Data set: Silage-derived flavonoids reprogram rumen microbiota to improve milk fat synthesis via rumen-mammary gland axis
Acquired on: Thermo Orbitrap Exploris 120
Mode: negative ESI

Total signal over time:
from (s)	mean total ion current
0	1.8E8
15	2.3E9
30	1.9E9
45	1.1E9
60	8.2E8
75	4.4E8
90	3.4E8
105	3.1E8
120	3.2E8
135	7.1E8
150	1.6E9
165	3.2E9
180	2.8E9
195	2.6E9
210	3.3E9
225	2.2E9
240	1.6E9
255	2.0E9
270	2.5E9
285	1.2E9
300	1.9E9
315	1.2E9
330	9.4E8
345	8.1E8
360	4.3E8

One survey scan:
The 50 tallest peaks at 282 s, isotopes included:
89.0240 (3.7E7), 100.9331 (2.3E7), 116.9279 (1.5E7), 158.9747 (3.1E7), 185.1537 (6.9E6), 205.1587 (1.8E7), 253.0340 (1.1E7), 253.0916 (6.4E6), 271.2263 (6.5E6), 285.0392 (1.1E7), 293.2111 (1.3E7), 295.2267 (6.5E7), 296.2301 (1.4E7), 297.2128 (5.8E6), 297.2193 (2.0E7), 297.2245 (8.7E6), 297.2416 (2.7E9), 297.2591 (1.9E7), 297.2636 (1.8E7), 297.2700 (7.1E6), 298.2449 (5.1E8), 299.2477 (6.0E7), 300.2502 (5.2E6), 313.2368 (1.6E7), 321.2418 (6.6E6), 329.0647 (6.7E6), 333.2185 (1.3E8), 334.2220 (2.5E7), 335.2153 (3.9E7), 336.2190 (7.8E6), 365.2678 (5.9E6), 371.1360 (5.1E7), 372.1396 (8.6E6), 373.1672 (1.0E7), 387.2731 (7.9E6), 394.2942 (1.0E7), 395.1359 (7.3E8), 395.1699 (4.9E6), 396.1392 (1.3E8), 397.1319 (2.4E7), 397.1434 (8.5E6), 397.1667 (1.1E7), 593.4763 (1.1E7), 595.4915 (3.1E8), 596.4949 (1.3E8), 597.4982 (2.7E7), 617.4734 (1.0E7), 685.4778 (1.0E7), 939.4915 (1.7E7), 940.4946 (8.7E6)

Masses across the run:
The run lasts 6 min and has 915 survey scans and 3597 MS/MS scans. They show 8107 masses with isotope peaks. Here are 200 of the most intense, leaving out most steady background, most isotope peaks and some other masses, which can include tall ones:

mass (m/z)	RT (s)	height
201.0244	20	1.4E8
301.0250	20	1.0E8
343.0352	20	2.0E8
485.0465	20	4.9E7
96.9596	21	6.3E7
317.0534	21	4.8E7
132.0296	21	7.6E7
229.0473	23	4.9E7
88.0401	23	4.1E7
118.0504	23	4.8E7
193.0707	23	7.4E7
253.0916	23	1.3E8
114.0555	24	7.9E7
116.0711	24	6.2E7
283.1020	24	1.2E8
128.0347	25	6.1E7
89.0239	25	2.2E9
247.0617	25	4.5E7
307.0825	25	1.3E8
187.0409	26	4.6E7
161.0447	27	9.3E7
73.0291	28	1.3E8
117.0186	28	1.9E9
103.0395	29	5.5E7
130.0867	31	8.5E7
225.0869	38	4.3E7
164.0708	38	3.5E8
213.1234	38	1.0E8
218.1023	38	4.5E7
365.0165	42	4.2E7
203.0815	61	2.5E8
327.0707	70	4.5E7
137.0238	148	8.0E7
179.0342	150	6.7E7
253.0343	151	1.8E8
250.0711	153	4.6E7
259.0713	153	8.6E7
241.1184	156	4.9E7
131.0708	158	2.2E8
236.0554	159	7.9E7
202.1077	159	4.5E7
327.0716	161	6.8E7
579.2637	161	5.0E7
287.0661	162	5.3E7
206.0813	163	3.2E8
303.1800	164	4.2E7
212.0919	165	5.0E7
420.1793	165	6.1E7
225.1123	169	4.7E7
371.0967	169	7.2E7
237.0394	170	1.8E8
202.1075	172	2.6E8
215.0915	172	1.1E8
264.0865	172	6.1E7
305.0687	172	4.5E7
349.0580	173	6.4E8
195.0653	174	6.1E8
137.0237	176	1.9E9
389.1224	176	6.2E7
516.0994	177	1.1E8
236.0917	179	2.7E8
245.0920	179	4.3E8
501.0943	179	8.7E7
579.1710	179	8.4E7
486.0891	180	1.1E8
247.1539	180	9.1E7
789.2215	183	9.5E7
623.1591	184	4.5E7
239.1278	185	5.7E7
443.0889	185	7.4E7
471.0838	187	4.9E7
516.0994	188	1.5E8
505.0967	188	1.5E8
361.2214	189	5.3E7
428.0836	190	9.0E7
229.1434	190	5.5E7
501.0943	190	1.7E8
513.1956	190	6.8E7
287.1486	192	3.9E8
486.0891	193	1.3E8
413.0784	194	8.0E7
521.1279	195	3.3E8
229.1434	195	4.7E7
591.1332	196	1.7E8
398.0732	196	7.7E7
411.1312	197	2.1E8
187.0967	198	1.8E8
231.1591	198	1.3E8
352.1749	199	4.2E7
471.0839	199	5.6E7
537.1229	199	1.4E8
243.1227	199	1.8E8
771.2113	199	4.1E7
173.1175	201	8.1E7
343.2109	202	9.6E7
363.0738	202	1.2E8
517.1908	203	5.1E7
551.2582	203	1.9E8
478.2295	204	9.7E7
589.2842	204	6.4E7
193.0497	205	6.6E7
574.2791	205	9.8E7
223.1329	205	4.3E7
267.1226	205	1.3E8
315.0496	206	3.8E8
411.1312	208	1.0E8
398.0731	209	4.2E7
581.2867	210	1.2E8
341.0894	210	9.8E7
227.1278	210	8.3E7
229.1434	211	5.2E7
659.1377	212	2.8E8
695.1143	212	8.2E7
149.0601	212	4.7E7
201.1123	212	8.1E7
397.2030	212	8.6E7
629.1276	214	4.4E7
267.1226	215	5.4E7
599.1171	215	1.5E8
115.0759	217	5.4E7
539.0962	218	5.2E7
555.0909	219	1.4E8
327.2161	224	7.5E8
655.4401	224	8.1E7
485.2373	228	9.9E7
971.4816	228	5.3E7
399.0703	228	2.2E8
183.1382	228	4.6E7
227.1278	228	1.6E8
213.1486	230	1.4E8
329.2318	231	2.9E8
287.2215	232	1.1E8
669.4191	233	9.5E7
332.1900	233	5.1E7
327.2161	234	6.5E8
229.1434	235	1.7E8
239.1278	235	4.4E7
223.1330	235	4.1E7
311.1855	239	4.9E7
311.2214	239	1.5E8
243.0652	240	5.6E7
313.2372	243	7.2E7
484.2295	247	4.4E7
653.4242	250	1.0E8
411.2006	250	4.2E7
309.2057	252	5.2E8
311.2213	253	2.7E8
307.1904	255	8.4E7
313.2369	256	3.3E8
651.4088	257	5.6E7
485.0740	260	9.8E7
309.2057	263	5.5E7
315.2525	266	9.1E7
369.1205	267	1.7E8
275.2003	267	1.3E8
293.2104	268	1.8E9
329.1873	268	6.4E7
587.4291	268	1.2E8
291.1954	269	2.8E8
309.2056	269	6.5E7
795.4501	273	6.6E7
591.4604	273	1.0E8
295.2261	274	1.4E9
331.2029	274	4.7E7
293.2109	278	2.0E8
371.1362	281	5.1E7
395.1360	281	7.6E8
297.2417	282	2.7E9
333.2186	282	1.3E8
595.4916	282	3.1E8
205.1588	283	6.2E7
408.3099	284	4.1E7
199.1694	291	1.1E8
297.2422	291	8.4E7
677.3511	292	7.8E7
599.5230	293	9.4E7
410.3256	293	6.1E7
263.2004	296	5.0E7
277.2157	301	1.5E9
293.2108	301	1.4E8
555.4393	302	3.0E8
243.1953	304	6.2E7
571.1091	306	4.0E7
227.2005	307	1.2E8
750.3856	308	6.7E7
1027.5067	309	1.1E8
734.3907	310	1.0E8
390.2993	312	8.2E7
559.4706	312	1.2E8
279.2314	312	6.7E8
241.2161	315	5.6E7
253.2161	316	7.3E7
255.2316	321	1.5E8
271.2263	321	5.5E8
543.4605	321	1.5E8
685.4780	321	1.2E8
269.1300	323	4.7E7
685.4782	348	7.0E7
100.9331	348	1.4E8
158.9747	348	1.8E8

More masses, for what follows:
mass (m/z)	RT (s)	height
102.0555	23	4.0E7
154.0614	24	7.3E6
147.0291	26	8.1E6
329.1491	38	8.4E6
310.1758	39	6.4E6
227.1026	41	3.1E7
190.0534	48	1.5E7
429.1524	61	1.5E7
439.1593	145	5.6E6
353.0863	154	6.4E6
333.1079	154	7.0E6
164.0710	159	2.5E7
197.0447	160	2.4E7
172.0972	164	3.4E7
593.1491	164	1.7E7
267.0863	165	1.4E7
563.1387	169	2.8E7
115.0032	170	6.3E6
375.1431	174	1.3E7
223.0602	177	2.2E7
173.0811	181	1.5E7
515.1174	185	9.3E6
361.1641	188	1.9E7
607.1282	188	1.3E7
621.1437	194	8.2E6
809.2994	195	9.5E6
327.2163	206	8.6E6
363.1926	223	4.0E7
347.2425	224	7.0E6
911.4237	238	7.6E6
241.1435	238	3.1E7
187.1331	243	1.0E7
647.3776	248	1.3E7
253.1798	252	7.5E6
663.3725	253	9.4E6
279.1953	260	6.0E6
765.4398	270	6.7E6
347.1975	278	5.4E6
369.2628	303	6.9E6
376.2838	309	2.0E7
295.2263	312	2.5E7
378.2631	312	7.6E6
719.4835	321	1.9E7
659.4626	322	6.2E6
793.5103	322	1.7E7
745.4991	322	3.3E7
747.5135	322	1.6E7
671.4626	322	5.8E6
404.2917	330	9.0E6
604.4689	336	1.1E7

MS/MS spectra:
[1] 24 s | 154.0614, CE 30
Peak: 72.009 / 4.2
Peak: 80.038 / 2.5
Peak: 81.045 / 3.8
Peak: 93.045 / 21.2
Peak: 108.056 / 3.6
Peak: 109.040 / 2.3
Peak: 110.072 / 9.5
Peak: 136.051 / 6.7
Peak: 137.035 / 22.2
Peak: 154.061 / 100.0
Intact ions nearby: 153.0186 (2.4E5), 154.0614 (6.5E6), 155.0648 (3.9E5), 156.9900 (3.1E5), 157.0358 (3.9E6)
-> Level 2: histidine | C6H9N3O2 | [M-H]- | NC(Cc1cnc[nH]1)C(=O)O. (Organic acids and derivatives / Carboxylic acids and derivatives).
Annotated peaks:
- 72.009 C2H2NO2- loss of C4H6N2
- 80.038 C4H4N2-•
- 81.045 C4H5N2- (piece *Cc1cnc[nH]1)
- 93.045 C5H5N2- loss of CH3NO2
- 108.056 C5H6N3- loss of CH2O2
- 109.040 C5H5N2O- loss of CH3NO
- 110.072 C5H8N3- loss of CO2
- 136.051 C6H6N3O- loss of H2O
- 137.035 C6H5N2O2- loss of NH3
- 154.061 C6H8N3O2- (precursor)

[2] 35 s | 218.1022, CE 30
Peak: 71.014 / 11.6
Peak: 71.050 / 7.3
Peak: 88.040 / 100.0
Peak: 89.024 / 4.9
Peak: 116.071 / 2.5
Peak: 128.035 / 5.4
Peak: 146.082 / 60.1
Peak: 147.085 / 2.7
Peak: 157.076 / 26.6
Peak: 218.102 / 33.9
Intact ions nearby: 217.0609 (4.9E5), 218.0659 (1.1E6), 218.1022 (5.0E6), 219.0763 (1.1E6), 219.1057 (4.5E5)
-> C9H17NO5, [M-H]-: pantothenic acid or an isomer (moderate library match). CC(C)(CO)C(O)C(=O)NCCC(=O)O.
Annotated peaks:
- 71.014 C3H3O2-
- 71.050 C4H7O-
- 88.040 C3H6NO2-
- 116.071 C5H10NO2-
- 146.082 C6H12NO3- loss of C3H4O2
- 218.102 C9H16NO5- (precursor)

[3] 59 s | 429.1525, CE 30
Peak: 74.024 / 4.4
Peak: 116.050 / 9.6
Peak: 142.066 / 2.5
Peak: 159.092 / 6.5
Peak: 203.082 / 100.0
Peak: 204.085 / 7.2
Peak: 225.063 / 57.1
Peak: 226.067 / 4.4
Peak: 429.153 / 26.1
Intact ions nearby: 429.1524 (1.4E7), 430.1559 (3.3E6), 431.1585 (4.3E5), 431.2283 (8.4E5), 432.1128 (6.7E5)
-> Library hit: Tryptophan; C11H12N2O2; [2M+Na-2H]-; NC(Cc1c[nH]c2ccccc12)C(=O)O.
Annotated peaks:
- 116.050 C8H6N- (piece *c1c[nH]c2ccccc12)
- 142.066 C10H8N-
- 159.092 C10H11N2- (piece *C(N)Cc1c[nH]c2ccccc12)
- 203.082 C11H11N2O2-
- 225.063 C11H10N2NaO2-
- 429.153 C22H22N4NaO4- (precursor)

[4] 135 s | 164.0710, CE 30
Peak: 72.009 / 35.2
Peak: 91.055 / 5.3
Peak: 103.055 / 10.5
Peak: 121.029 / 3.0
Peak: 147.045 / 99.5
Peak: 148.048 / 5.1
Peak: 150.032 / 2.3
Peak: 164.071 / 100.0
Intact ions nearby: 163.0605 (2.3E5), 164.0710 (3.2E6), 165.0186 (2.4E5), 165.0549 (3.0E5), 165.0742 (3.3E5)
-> Putatively Phenylalanine (C9H11NO2, [M-H]-): OC(=O)C(N)Cc1ccccc1.
Annotated peaks:
- 72.009 C2H2NO2- loss of C7H8
- 91.055 C7H7- (piece *Cc1ccccc1)
- 103.055 C8H7- loss of CH3NO2
- 121.029 C7H5O2- loss of C2H5N
- 147.045 C9H7O2- loss of NH3
- 164.071 C9H10NO2- (precursor)

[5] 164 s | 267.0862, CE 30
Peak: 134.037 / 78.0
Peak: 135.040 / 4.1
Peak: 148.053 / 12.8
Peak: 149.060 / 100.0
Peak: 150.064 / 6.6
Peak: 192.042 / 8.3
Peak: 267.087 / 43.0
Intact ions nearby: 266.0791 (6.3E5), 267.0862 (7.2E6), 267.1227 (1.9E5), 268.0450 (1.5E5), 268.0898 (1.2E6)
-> [M-H]- of C13H16O6; best candidate, uncertain: COc1cc(C=CC(=O)O)ccc1OCC(O)CO. Class: Cinnamic acids and derivatives.
Chance of each structure for C13H16O6 [M-H]-:
- COc1cc(C=CC(=O)O)ccc1OCC(O)CO 68%
- 1-feruloyl-glycerol, COc1cc(C=CC(=O)OCC(O)CO)ccc1O 3%
- something else 29%
Annotated peaks:
- 134.037 C8H6O2-•
- 148.053 C9H8O2-•
- 149.060 C9H9O2-
- 267.087 C13H15O6- (precursor)

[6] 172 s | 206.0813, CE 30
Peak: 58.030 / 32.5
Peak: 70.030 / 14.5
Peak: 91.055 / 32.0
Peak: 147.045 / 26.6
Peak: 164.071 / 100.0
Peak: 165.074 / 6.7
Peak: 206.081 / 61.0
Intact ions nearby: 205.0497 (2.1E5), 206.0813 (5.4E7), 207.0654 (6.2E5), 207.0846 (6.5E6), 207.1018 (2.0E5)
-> C11H13NO3, seen as [M-H]-. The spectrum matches N-acetylphenylalanine, CC(=O)NC(Cc1ccccc1)C(=O)O (MSI level 2). Class: Carboxylic acids and derivatives.
Annotated peaks:
- 58.030 C2H4NO-
- 70.030 C3H4NO-
- 91.055 C7H7- (piece *Cc1ccccc1)
- 147.045 C9H7O2- (piece *C(Cc1ccccc1)C(=O)O)
- 164.071 C9H10NO2- loss of C2H2O
- 206.081 C11H12NO3- (precursor)

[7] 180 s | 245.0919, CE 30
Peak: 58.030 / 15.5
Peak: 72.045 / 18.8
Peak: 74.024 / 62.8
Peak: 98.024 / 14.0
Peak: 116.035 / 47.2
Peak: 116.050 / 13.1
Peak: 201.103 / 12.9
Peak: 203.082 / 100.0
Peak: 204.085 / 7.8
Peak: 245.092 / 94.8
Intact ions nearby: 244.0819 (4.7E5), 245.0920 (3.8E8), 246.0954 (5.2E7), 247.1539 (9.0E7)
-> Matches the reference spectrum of N-Acetyltryptophan. Formula C13H14N2O3, ion [M-H]-, structure CC(O)=NC(Cc1c[nH]c2ccccc12)C(=O)O. Compound class: Organic acids and derivatives / Carboxylic acids and derivatives.
Annotated peaks:
- 58.030 C2H4NO-
- 72.045 C3H6NO-
- 74.024 C2H4NO2- glycinate
- 98.024 C4H4NO2-
- 116.035 C4H6NO3- (piece *C(N=C(C)O)C(=O)O)
- 116.050 C8H6N- (piece *c1c[nH]c2ccccc12)
- 201.103 C12H13N2O- loss of CO2
- 203.082 C11H11N2O2- loss of C2H2O
- 245.092 C13H13N2O3- (precursor)

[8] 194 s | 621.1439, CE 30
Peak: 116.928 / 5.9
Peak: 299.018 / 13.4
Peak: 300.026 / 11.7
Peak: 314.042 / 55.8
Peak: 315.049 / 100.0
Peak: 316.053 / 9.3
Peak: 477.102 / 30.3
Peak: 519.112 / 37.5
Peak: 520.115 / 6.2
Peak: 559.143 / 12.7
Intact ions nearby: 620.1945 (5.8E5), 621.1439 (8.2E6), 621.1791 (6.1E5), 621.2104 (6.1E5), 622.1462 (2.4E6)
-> [M-H]- of C28H30O16; a weak lead is COc1cc(-c2oc3cc(O)cc(O)c3c(=O)c2OC2OC(COC(=O)CC(C)(O)CC(=O)O)C(O)C(O)C2O)ccc1O or something close to it.
Annotated peaks:
- 300.026 C15H8O7-•
- 314.042 C16H10O7-•
- 315.049 C16H11O7-
- 477.102 C22H21O12-
- 519.112 C24H23O13-
- 559.143 C27H27O13- loss of CH2O3

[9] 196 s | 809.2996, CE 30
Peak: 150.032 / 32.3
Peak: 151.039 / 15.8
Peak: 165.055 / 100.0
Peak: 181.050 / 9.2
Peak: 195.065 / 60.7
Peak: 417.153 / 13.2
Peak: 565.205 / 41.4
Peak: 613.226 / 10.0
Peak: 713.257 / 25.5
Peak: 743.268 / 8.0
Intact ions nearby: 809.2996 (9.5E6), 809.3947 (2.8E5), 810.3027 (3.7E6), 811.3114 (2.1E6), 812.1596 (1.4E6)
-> [M-H]- of C42H50O16; a weak lead is COc1cc(C(O)C(CO)Oc2c(OC)cc(C3OCC4C(c5cc(OC)c(OC(CO)C(O)c6ccc(O)c(OC)c6)c(OC)c5)OCC34)cc2OC)ccc1O or something close to it.
Chance of each structure for C42H50O16 [M-H]-:
- COc1cc(C(O)C(CO)Oc2c(OC)cc(C3OCC4C(c5cc(OC)c(OC(CO)C(O)c6ccc(O)c(OC)c6)c(OC)c5)OCC34)cc2OC)ccc1O 17%
- COc1cc(C(O)C(CO)Oc2ccc(C(O)C(CO)Oc3c(OC)cc(C4OCC5C(c6cc(OC)c(O)c(OC)c6)OCC45)cc3OC)cc2OC)ccc1O 8%
- COc1cc(C(O)C(CO)Oc2c(OC)cc(C3OCC4C(c5cc(OC)c(OC(CO)C(O)c6cccc(O)c6OC)c(OC)c5)OCC34)cc2OC)ccc1O 3%
- something else 72%
Annotated peaks:
- 150.032 C8H6O3-•
- 151.039 C8H7O3-
- 165.055 C9H9O3-
- 181.050 C9H9O4-
- 195.065 C10H11O4-
- 417.153 C22H25O8-
- 565.205 C31H33O10-
- 613.226 C32H37O12-
- 713.257 C40H41O12-
- 743.268 C41H43O13-

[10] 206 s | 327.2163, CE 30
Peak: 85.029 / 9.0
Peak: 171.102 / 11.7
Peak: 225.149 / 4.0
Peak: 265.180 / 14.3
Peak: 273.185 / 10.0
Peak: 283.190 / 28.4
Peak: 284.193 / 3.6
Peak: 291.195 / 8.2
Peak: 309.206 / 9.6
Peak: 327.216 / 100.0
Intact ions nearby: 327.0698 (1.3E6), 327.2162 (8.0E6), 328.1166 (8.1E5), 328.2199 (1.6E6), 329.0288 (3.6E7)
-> Level 3: C18H32O5 | [M-H]- | 9-epi-9-F1t-PhytoP or isomer | CCC1C(O)CC(O)C1C=CC(O)CCCCCCCC(=O)O The isomer 16-epi-16-F1t-PhytoP fits about as well. Class: Lipids and lipid-like molecules / Fatty Acyls.
Annotated peaks:
- 171.102 C9H15O3-
- 265.180 C16H25O3- loss of C2H6O2
- 273.185 C18H25O2- loss of 3 H2O
- 283.190 C16H27O4- loss of C2H4O
- 291.195 C18H27O3- loss of 2 H2O
- 309.206 C18H29O4- loss of H2O
- 327.216 C18H31O5- (precursor)

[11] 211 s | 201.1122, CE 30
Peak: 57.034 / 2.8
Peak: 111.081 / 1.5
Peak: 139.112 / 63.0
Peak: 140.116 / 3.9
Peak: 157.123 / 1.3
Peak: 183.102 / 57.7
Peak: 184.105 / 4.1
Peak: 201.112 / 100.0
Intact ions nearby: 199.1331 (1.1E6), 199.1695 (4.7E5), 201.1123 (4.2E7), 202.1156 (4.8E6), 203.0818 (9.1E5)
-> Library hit: Sebacic acid; C10H18O4; [M-H]-; O=C(O)CCCCCCCCC(=O)O. Compound class: Lipids and lipid-like molecules / Fatty Acyls.
Annotated peaks:
- 57.034 C3H5O-
- 111.081 C7H11O- loss of C3H6O3
- 139.112 C9H15O- loss of CH2O3
- 157.123 C9H17O2- loss of CO2
- 183.102 C10H15O3- loss of H2O
- 201.112 C10H17O4- (precursor)

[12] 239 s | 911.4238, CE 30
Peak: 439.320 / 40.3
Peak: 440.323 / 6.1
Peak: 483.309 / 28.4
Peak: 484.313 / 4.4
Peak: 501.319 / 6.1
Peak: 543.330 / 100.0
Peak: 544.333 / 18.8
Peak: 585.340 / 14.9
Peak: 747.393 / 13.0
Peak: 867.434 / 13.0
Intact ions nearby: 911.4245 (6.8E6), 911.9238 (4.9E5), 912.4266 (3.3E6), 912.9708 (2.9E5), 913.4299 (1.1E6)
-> [M-H]- of C45H68O19; a weak lead is 3-(6'-O-Malonyl)-Glu-28-Glu Medicagenic acid (NMR), CC1(C)CCC2(C(=O)OC3OC(CO)C(O)C(O)C3O)CCC3(C)C(=CCC4C5(C)CC(O)C(OC6OC(COC(=O)CC(=O)O)C(O)C(O)C6O)C(C)(C(=O)O)C5CCC43C)C2C1 or something close to it.
Annotated peaks:
- 439.320 C29H43O3-
- 483.309 C30H43O5-
- 501.319 C30H45O6-
- 543.330 C32H47O7-
- 585.340 C34H49O8-
- 747.393 C40H59O13-
- 867.434 C44H67O17- loss of CO2

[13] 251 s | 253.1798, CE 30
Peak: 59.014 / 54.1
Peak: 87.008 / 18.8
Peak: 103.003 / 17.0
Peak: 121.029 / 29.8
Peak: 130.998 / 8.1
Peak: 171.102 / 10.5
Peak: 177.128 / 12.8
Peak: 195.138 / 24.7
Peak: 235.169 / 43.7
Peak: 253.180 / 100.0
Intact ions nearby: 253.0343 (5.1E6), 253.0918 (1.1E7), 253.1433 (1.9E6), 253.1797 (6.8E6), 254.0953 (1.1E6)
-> Tentatively the lipid FA 15:2;O (C15H26O3, [M-H]-). The spectrum may be mixed.
Annotated peaks:
- 59.014 C2H3O2-
- 87.008 C3H3O3-
- 121.029 C7H5O2-
- 171.102 C9H15O3- loss of C6H10
- 177.128 C12H17O- loss of C3H8O2
- 195.138 C12H19O2- loss of C3H6O
- 235.169 C15H23O2- loss of H2O
- 253.180 C15H25O3- (precursor)

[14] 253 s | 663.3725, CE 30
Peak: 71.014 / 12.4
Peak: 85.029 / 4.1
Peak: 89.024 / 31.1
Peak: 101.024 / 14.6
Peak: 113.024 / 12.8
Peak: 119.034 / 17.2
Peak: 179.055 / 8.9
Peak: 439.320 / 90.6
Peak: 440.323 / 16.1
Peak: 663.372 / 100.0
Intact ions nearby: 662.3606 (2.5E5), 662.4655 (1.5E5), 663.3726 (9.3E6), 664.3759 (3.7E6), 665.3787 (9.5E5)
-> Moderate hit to Medicagenic acid 3-O-beta-D-glucoside, C1(O)C(CO)OC(OC2C(O)CC3(C)C(CCC4(C)C3CC=C3C5CC(C)(C)CCC5(C(=O)O)CCC34C)C2(C)C(=O)O)C(O)C1O; C36H56O11 as [M-H]-. The formula is firmer than the structure.
Annotated peaks:
- 89.024 C3H5O3-
- 113.024 C5H5O3-
- 179.055 C6H11O6-
- 439.320 C29H43O3-
- 663.372 C36H55O11- (precursor)

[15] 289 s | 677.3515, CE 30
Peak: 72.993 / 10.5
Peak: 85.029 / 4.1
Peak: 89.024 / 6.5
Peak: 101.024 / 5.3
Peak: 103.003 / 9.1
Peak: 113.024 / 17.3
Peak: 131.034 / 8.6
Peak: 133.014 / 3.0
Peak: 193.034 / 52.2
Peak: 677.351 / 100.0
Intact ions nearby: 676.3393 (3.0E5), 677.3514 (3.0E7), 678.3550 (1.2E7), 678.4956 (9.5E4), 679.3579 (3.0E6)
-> Level 3: C36H54O12 | [M-H]- | Medicagenic acid 3-O-b-D-glucuronide or isomer | CC1(C)CCC2(C(=O)O)CCC3(C)C(=CCC4C5(C)CC(O)C(OC6OC(C(=O)O)C(O)C(O)C6O)C(C)(C(=O)O)C5CCC43C)C2C1.
Annotated peaks:
- 72.993 C2HO3-
- 89.024 C3H5O3-
- 101.024 C4H5O3-
- 113.024 C5H5O3-
- 131.034 C5H7O4-
- 133.014 C4H5O5-
- 193.034 C6H9O7-
- 677.351 C36H53O12- (precursor)

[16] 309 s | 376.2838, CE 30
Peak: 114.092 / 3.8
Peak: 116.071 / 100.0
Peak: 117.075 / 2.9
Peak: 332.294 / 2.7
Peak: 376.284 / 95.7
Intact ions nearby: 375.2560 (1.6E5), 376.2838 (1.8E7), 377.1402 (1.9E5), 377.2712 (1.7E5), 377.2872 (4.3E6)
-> Likely the lipid FA 18:3 amide of valine (C23H39NO3, [M-H]-).
Annotated peaks:
- 116.071 C5H10NO2-
- 376.284 C23H38NO3- (precursor)

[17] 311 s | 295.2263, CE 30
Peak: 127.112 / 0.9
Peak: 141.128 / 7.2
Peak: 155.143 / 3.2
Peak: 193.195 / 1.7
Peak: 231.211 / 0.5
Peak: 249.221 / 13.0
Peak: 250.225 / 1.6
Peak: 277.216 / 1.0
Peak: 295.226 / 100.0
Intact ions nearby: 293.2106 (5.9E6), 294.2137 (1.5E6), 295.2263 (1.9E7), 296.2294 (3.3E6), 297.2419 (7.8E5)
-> Lipid FA 18:2;O (C18H32O3, [M-H]-), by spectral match. (fatty acid).
Annotated peaks:
- 127.112 C8H15O-
- 141.128 C9H17O-
- 155.143 C10H19O-
- 249.221 C17H29O- loss of CH2O2
- 277.216 C18H29O2- loss of H2O
- 295.226 C18H31O3- (precursor)

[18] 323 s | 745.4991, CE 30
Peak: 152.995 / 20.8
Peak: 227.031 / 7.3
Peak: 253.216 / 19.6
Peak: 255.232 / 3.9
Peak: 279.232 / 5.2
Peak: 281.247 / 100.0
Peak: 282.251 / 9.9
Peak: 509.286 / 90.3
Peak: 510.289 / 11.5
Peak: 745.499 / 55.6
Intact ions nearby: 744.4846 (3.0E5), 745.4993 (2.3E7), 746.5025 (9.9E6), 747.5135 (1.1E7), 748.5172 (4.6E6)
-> [M-H]- of PG 16:1_18:1, C40H75O10P (rule-based lipid annotation).
Annotated peaks:
- 152.995 C3H6O5P-
- 227.031 C6H12O7P-
- 253.216 C16H29O2-
- 279.232 C18H31O2-
- 281.247 C18H33O2-
- 509.286 C24H46O9P-
- 745.499 C40H74O10P- (precursor)

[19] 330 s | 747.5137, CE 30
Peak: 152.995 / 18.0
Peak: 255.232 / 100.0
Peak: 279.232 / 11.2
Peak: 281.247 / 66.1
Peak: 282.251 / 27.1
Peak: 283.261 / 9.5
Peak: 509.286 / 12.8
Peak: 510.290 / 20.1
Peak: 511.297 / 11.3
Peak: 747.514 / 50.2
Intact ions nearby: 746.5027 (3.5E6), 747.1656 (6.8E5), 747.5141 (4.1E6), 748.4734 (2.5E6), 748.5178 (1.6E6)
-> [M-H]- of PG 16:0_18:1, C40H77O10P (rule-based lipid annotation).
Annotated peaks:
- 152.995 C3H6O5P-
- 255.232 C16H31O2-
- 279.232 C18H31O2-
- 281.247 C18H33O2-
- 509.286 C24H46O9P-
- 747.514 C40H76O10P- (precursor)

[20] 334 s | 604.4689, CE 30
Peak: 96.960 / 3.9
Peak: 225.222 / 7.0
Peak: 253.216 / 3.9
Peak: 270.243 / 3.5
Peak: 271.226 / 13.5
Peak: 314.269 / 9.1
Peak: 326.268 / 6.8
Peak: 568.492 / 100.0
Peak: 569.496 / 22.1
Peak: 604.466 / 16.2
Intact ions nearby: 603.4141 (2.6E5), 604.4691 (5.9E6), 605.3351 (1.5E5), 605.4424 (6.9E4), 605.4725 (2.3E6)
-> Tentatively the lipid Cer 34:1;O4 (C34H67NO5, [M+Cl]-).
Annotated peaks:
- 225.222 C15H29O-
- 271.226 C16H31O3-
- 314.269 C18H36NO3-
- 326.268 C19H36NO3-
- 568.492 C34H66NO5- loss of HCl
- 604.466 C34H67ClNO5- (precursor)

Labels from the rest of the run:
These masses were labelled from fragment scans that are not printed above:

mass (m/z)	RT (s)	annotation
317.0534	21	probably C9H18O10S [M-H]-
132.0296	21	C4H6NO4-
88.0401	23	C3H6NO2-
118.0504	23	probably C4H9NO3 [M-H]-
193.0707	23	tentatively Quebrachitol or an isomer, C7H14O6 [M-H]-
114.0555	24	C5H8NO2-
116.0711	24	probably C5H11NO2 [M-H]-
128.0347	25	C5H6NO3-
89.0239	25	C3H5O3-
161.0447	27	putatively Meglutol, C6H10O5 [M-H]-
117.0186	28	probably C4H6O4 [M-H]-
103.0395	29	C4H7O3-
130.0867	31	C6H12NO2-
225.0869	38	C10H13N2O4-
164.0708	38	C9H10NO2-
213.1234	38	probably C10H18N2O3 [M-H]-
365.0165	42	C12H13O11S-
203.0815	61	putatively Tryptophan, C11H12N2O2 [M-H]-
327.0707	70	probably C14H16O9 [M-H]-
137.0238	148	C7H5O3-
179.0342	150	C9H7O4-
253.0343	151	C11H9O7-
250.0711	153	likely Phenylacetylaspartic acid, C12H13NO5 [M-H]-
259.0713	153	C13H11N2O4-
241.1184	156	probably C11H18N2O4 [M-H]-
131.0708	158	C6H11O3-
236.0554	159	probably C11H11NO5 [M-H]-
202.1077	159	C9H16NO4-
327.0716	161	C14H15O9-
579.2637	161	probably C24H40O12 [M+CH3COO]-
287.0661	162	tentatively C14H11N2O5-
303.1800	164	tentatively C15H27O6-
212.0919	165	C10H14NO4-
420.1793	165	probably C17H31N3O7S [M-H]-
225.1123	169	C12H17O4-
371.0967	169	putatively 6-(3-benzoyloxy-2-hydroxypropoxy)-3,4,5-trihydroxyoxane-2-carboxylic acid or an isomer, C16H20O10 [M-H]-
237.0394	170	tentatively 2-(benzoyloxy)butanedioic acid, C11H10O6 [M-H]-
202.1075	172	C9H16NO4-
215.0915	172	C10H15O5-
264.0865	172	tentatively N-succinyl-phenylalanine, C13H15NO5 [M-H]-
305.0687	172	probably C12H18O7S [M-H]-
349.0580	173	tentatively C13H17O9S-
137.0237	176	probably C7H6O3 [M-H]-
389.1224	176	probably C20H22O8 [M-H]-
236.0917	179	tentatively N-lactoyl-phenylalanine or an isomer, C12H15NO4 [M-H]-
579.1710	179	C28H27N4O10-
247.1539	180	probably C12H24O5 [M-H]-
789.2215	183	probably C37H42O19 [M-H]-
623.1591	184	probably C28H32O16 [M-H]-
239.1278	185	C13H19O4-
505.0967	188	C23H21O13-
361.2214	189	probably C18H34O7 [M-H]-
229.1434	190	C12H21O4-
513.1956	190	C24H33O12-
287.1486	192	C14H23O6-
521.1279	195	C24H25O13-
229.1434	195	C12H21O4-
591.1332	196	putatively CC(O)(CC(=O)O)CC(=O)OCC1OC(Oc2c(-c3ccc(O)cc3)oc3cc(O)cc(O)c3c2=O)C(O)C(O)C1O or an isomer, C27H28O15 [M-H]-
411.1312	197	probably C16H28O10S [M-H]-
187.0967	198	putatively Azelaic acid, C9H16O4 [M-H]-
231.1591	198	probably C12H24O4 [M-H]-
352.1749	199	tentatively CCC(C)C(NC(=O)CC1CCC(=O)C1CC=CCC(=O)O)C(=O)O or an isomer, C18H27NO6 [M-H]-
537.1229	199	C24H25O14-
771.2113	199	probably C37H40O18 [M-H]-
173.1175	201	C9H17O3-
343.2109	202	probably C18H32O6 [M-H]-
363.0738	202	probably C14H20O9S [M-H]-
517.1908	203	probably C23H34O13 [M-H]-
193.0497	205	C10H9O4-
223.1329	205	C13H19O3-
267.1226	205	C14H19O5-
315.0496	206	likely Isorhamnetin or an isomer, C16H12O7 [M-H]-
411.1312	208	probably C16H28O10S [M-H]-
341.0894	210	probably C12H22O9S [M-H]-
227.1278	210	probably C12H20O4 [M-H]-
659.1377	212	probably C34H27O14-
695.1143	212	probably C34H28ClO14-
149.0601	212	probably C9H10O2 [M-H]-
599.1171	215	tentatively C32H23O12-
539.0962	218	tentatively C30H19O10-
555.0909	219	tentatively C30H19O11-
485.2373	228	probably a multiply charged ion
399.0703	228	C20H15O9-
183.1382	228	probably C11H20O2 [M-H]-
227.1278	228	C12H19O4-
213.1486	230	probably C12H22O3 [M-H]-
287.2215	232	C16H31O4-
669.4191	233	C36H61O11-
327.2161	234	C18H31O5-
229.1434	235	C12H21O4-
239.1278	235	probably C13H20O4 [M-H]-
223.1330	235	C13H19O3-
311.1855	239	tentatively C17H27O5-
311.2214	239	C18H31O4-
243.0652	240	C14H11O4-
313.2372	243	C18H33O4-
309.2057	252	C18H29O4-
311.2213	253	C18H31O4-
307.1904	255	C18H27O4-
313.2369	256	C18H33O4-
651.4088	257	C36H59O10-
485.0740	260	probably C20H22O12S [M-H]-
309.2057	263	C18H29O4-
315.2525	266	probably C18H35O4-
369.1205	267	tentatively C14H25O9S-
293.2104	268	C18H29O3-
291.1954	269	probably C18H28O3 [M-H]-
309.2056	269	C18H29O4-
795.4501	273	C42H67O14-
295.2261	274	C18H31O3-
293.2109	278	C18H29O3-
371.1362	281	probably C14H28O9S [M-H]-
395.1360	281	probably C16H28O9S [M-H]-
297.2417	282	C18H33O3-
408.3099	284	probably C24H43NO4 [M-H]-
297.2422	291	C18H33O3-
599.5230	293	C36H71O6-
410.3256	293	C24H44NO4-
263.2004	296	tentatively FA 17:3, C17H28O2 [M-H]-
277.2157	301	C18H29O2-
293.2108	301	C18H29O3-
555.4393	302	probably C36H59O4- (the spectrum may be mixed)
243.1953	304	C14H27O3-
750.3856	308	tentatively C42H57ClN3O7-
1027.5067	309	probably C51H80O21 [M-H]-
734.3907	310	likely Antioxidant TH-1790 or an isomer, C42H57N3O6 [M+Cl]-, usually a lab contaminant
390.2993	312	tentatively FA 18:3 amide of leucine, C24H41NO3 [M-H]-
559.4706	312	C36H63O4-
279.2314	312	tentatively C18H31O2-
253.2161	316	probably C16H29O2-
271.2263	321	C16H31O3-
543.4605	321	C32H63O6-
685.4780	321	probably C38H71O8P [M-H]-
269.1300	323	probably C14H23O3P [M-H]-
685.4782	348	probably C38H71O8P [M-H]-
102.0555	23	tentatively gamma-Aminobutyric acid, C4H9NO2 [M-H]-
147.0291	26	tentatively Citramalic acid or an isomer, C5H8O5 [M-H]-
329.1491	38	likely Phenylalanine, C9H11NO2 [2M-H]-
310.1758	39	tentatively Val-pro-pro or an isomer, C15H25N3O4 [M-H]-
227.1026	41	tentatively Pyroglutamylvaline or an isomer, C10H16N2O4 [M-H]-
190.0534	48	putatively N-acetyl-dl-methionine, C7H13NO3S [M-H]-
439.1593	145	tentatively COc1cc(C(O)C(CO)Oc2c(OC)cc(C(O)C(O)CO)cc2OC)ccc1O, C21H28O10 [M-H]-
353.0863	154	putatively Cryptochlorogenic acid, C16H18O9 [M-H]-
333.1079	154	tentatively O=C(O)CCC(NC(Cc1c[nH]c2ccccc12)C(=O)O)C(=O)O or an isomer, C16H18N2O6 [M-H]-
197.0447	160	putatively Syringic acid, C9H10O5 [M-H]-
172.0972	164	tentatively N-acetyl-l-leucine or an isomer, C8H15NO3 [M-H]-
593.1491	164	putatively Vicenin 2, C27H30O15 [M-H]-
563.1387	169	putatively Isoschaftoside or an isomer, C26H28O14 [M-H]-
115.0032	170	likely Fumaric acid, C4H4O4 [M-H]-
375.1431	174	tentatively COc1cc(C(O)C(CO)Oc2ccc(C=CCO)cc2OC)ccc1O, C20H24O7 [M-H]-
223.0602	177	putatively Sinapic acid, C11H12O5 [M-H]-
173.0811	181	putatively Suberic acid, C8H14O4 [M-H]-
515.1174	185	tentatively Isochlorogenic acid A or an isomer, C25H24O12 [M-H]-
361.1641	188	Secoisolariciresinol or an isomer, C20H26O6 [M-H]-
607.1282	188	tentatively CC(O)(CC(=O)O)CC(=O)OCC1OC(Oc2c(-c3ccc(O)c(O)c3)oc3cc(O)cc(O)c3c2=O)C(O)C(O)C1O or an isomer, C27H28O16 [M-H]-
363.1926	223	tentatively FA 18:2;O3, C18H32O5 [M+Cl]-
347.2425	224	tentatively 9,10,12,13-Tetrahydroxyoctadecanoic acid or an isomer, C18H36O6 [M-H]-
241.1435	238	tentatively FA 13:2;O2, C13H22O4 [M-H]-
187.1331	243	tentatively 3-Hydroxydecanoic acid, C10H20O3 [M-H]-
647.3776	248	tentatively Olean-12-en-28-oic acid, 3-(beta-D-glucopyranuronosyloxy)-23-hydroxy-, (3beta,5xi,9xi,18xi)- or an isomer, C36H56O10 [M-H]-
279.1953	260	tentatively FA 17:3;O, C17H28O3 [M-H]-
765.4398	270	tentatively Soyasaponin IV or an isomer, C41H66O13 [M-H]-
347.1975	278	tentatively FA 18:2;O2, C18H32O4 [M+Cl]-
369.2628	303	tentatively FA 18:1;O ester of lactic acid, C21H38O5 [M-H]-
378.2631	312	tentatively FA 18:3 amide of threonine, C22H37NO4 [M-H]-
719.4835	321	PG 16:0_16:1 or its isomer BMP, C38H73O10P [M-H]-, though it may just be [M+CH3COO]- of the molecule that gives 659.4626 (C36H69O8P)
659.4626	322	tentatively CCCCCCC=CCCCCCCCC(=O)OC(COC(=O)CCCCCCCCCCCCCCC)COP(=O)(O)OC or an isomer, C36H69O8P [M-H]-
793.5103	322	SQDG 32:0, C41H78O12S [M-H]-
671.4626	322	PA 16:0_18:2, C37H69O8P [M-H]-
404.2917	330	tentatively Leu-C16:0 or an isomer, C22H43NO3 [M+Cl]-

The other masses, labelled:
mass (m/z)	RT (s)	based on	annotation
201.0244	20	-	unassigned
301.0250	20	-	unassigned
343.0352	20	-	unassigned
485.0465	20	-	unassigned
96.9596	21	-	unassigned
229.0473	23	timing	probably [M+Cl]- of the molecule that gives 193.0707 (tentatively Quebrachitol or an isomer)
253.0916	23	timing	probably [M+CH3COO]- of the molecule that gives 193.0707 (tentatively Quebrachitol or an isomer)
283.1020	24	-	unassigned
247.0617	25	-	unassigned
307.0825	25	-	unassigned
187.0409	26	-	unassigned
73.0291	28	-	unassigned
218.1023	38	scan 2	tentatively pantothenic acid or an isomer, C9H17NO5 [M-H]-
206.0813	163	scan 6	putatively N-acetylphenylalanine, C11H13NO3 [M-H]-
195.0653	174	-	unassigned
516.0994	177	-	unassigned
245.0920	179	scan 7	putatively N-Acetyltryptophan, C13H14N2O3 [M-H]-
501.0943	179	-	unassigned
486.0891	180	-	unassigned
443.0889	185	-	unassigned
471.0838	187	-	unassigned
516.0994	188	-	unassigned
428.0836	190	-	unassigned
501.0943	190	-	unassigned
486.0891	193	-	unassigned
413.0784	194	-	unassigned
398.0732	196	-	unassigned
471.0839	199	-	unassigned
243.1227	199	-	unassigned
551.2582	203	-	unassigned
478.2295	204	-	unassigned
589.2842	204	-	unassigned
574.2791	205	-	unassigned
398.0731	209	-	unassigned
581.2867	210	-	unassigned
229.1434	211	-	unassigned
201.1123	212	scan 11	putatively Sebacic acid, C10H18O4 [M-H]-
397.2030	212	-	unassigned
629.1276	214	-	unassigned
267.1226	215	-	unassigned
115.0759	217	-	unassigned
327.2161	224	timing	probably [M-H]- of the molecule that gives 363.1926 (tentatively FA 18:2;O3)
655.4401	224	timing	probably [2M-H]- of the molecule that gives 363.1926 (tentatively FA 18:2;O3)
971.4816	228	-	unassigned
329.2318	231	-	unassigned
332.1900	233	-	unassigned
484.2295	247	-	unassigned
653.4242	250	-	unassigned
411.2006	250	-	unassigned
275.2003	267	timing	probably [M-H-H2O]- of the molecule that gives 293.2104 (C18H30O3)
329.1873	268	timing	probably [M+Cl]- of the molecule that gives 293.2104 (C18H30O3)
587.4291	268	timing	probably [2M-H]- of the molecule that gives 293.2104 (C18H30O3)
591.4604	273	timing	probably [2M-H]- of the molecule that gives 295.2261 (C18H32O3)
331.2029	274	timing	probably [M+Cl]- of the molecule that gives 295.2261 (C18H32O3)
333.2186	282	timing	probably [M+Cl]- of the molecule that gives 297.2417 (C18H34O3)
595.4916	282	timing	probably [2M-H]- of the molecule that gives 297.2417 (C18H34O3)
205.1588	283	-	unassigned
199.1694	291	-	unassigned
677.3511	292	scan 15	tentatively Medicagenic acid 3-O-b-D-glucuronide or an isomer, C36H54O12 [M-H]-
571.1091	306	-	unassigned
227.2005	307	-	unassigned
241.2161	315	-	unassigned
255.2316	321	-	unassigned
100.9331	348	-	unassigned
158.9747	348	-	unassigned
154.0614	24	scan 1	putatively histidine, C6H9N3O2 [M-H]-
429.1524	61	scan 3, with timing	probably [2M+Na-2H]- of the molecule that gives 203.0815 (putatively Tryptophan)
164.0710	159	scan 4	putatively Phenylalanine, C9H11NO2 [M-H]-
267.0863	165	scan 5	tentatively COc1cc(C=CC(=O)O)ccc1OCC(O)CO, C13H16O6 [M-H]-
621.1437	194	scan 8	tentatively COc1cc(-c2oc3cc(O)cc(O)c3c(=O)c2OC2OC(COC(=O)CC(C)(O)CC(=O)O)C(O)C(O)C2O)ccc1O or an isomer, C28H30O16 [M-H]-
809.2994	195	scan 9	tentatively COc1cc(C(O)C(CO)Oc2c(OC)cc(C3OCC4C(c5cc(OC)c(OC(CO)C(O)c6ccc(O)c(OC)c6)c(OC)c5)OCC34)cc2OC)ccc1O or an isomer, C42H50O16 [M-H]-
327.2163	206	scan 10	tentatively 9-epi-9-F1t-PhytoP or an isomer, C18H32O5 [M-H]-
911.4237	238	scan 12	tentatively 3-(6'-O-Malonyl)-Glu-28-Glu Medicagenic acid (NMR) or an isomer, C45H68O19 [M-H]-
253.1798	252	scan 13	tentatively FA 15:2;O, C15H26O3 [M-H]- (the spectrum may be mixed)
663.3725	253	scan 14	tentatively Medicagenic acid 3-O-beta-D-glucoside or an isomer, C36H56O11 [M-H]-
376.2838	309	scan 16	likely FA 18:3 amide of valine, C23H39NO3 [M-H]-
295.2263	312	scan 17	putatively FA 18:2;O, C18H32O3 [M-H]-
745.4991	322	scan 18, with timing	PG 16:1_18:1 or its isomer BMP, C40H75O10P [M-H]-, though it may just be [M+CH3COO]- of the molecule that gives 685.4780 (C38H71O8P)
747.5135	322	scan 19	PG 16:0_18:1 or its isomer BMP, C40H77O10P [M-H]-
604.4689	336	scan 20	tentatively Cer 34:1;O4, C34H67NO5 [M+Cl]-

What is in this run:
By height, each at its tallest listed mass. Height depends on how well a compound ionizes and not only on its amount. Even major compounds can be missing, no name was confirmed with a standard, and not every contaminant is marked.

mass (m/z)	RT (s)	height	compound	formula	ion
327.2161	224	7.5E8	tentatively FA 18:2;O3	C18H32O5	probably [M-H]-
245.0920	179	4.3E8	putatively N-Acetyltryptophan	C13H14N2O3	[M-H]-
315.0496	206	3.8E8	likely Isorhamnetin or an isomer	C16H12O7	[M-H]-
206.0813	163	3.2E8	putatively N-acetylphenylalanine	C11H13NO3	[M-H]-
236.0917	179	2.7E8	tentatively N-lactoyl-phenylalanine or an isomer	C12H15NO4	[M-H]-
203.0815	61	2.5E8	putatively Tryptophan	C11H12N2O2	[M-H]-
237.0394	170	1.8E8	tentatively 2-(benzoyloxy)butanedioic acid	C11H10O6	[M-H]-
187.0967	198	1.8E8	putatively Azelaic acid	C9H16O4	[M-H]-
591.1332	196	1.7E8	putatively CC(O)(CC(=O)O)CC(=O)OCC1OC(Oc2c(-c3ccc(O)cc3)oc3cc(O)cc(O)c3c2=O)C(O)C(O)C1O or an isomer	C27H28O15	[M-H]-
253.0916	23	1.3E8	tentatively Quebrachitol or an isomer	C7H14O6	probably [M+CH3COO]-
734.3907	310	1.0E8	likely Antioxidant TH-1790 or an isomer, usually a lab contaminant	C42H57N3O6	[M+Cl]-
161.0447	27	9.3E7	putatively Meglutol	C6H10O5	[M-H]-
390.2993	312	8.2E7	tentatively FA 18:3 amide of leucine	C24H41NO3	[M-H]-
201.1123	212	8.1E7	putatively Sebacic acid	C10H18O4	[M-H]-
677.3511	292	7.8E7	tentatively Medicagenic acid 3-O-b-D-glucuronide or an isomer	C36H54O12	[M-H]-
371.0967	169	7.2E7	putatively 6-(3-benzoyloxy-2-hydroxypropoxy)-3,4,5-trihydroxyoxane-2-carboxylic acid or an isomer	C16H20O10	[M-H]-
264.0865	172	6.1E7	tentatively N-succinyl-phenylalanine	C13H15NO5	[M-H]-
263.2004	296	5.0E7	tentatively FA 17:3	C17H28O2	[M-H]-
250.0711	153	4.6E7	likely Phenylacetylaspartic acid	C12H13NO5	[M-H]-
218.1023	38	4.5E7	tentatively pantothenic acid or an isomer	C9H17NO5	[M-H]-
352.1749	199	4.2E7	tentatively CCC(C)C(NC(=O)CC1CCC(=O)C1CC=CCC(=O)O)C(=O)O or an isomer	C18H27NO6	[M-H]-
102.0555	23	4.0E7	tentatively gamma-Aminobutyric acid	C4H9NO2	[M-H]-
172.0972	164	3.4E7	tentatively N-acetyl-l-leucine or an isomer	C8H15NO3	[M-H]-
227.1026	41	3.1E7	tentatively Pyroglutamylvaline or an isomer	C10H16N2O4	[M-H]-
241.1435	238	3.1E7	tentatively FA 13:2;O2	C13H22O4	[M-H]-
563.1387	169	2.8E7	putatively Isoschaftoside or an isomer	C26H28O14	[M-H]-
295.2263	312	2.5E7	putatively FA 18:2;O	C18H32O3	[M-H]-
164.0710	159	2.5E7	putatively Phenylalanine	C9H11NO2	[M-H]-
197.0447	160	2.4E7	putatively Syringic acid	C9H10O5	[M-H]-
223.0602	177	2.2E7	putatively Sinapic acid	C11H12O5	[M-H]-
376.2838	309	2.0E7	likely FA 18:3 amide of valine	C23H39NO3	[M-H]-
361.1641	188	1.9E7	Secoisolariciresinol or an isomer	C20H26O6	[M-H]-
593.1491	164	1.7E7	putatively Vicenin 2	C27H30O15	[M-H]-
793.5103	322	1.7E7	SQDG 32:0	C41H78O12S	[M-H]-
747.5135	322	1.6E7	PG 16:0_18:1 or its isomer BMP	C40H77O10P	[M-H]-
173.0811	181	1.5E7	putatively Suberic acid	C8H14O4	[M-H]-
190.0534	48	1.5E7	putatively N-acetyl-dl-methionine	C7H13NO3S	[M-H]-
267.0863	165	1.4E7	tentatively COc1cc(C=CC(=O)O)ccc1OCC(O)CO	C13H16O6	[M-H]-
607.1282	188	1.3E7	tentatively CC(O)(CC(=O)O)CC(=O)OCC1OC(Oc2c(-c3ccc(O)c(O)c3)oc3cc(O)cc(O)c3c2=O)C(O)C(O)C1O or an isomer	C27H28O16	[M-H]-
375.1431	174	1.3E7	tentatively COc1cc(C(O)C(CO)Oc2ccc(C=CCO)cc2OC)ccc1O	C20H24O7	[M-H]-
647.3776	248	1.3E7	tentatively Olean-12-en-28-oic acid, 3-(beta-D-glucopyranuronosyloxy)-23-hydroxy-, (3beta,5xi,9xi,18xi)- or an isomer	C36H56O10	[M-H]-
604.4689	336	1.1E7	tentatively Cer 34:1;O4	C34H67NO5	[M+Cl]-
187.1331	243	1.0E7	tentatively 3-Hydroxydecanoic acid	C10H20O3	[M-H]-
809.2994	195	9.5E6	tentatively COc1cc(C(O)C(CO)Oc2c(OC)cc(C3OCC4C(c5cc(OC)c(OC(CO)C(O)c6ccc(O)c(OC)c6)c(OC)c5)OCC34)cc2OC)ccc1O or an isomer	C42H50O16	[M-H]-
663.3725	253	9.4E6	tentatively Medicagenic acid 3-O-beta-D-glucoside or an isomer	C36H56O11	[M-H]-
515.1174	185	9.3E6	tentatively Isochlorogenic acid A or an isomer	C25H24O12	[M-H]-
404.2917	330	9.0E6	tentatively Leu-C16:0 or an isomer	C22H43NO3	[M+Cl]-
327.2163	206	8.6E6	tentatively 9-epi-9-F1t-PhytoP or an isomer	C18H32O5	[M-H]-
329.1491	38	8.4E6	likely Phenylalanine	C9H11NO2	[2M-H]-
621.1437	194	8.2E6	tentatively COc1cc(-c2oc3cc(O)cc(O)c3c(=O)c2OC2OC(COC(=O)CC(C)(O)CC(=O)O)C(O)C(O)C2O)ccc1O or an isomer	C28H30O16	[M-H]-
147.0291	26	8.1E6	tentatively Citramalic acid or an isomer	C5H8O5	[M-H]-
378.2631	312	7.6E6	tentatively FA 18:3 amide of threonine	C22H37NO4	[M-H]-
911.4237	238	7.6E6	tentatively 3-(6'-O-Malonyl)-Glu-28-Glu Medicagenic acid (NMR) or an isomer	C45H68O19	[M-H]-
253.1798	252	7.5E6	tentatively FA 15:2;O (the spectrum may be mixed)	C15H26O3	[M-H]-
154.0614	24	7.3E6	putatively histidine	C6H9N3O2	[M-H]-
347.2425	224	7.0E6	tentatively 9,10,12,13-Tetrahydroxyoctadecanoic acid or an isomer	C18H36O6	[M-H]-
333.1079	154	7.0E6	tentatively O=C(O)CCC(NC(Cc1c[nH]c2ccccc12)C(=O)O)C(=O)O or an isomer	C16H18N2O6	[M-H]-
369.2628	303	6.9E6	tentatively FA 18:1;O ester of lactic acid	C21H38O5	[M-H]-
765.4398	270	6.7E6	tentatively Soyasaponin IV or an isomer	C41H66O13	[M-H]-
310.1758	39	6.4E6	tentatively Val-pro-pro or an isomer	C15H25N3O4	[M-H]-
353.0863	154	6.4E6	putatively Cryptochlorogenic acid	C16H18O9	[M-H]-
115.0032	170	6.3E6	likely Fumaric acid	C4H4O4	[M-H]-
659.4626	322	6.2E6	tentatively CCCCCCC=CCCCCCCCC(=O)OC(COC(=O)CCCCCCCCCCCCCCC)COP(=O)(O)OC or an isomer	C36H69O8P	[M-H]-
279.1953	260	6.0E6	tentatively FA 17:3;O	C17H28O3	[M-H]-
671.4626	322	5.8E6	PA 16:0_18:2	C37H69O8P	[M-H]-
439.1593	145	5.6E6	tentatively COc1cc(C(O)C(CO)Oc2c(OC)cc(C(O)C(O)CO)cc2OC)ccc1O	C21H28O10	[M-H]-
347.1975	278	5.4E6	tentatively FA 18:2;O2	C18H32O4	[M+Cl]-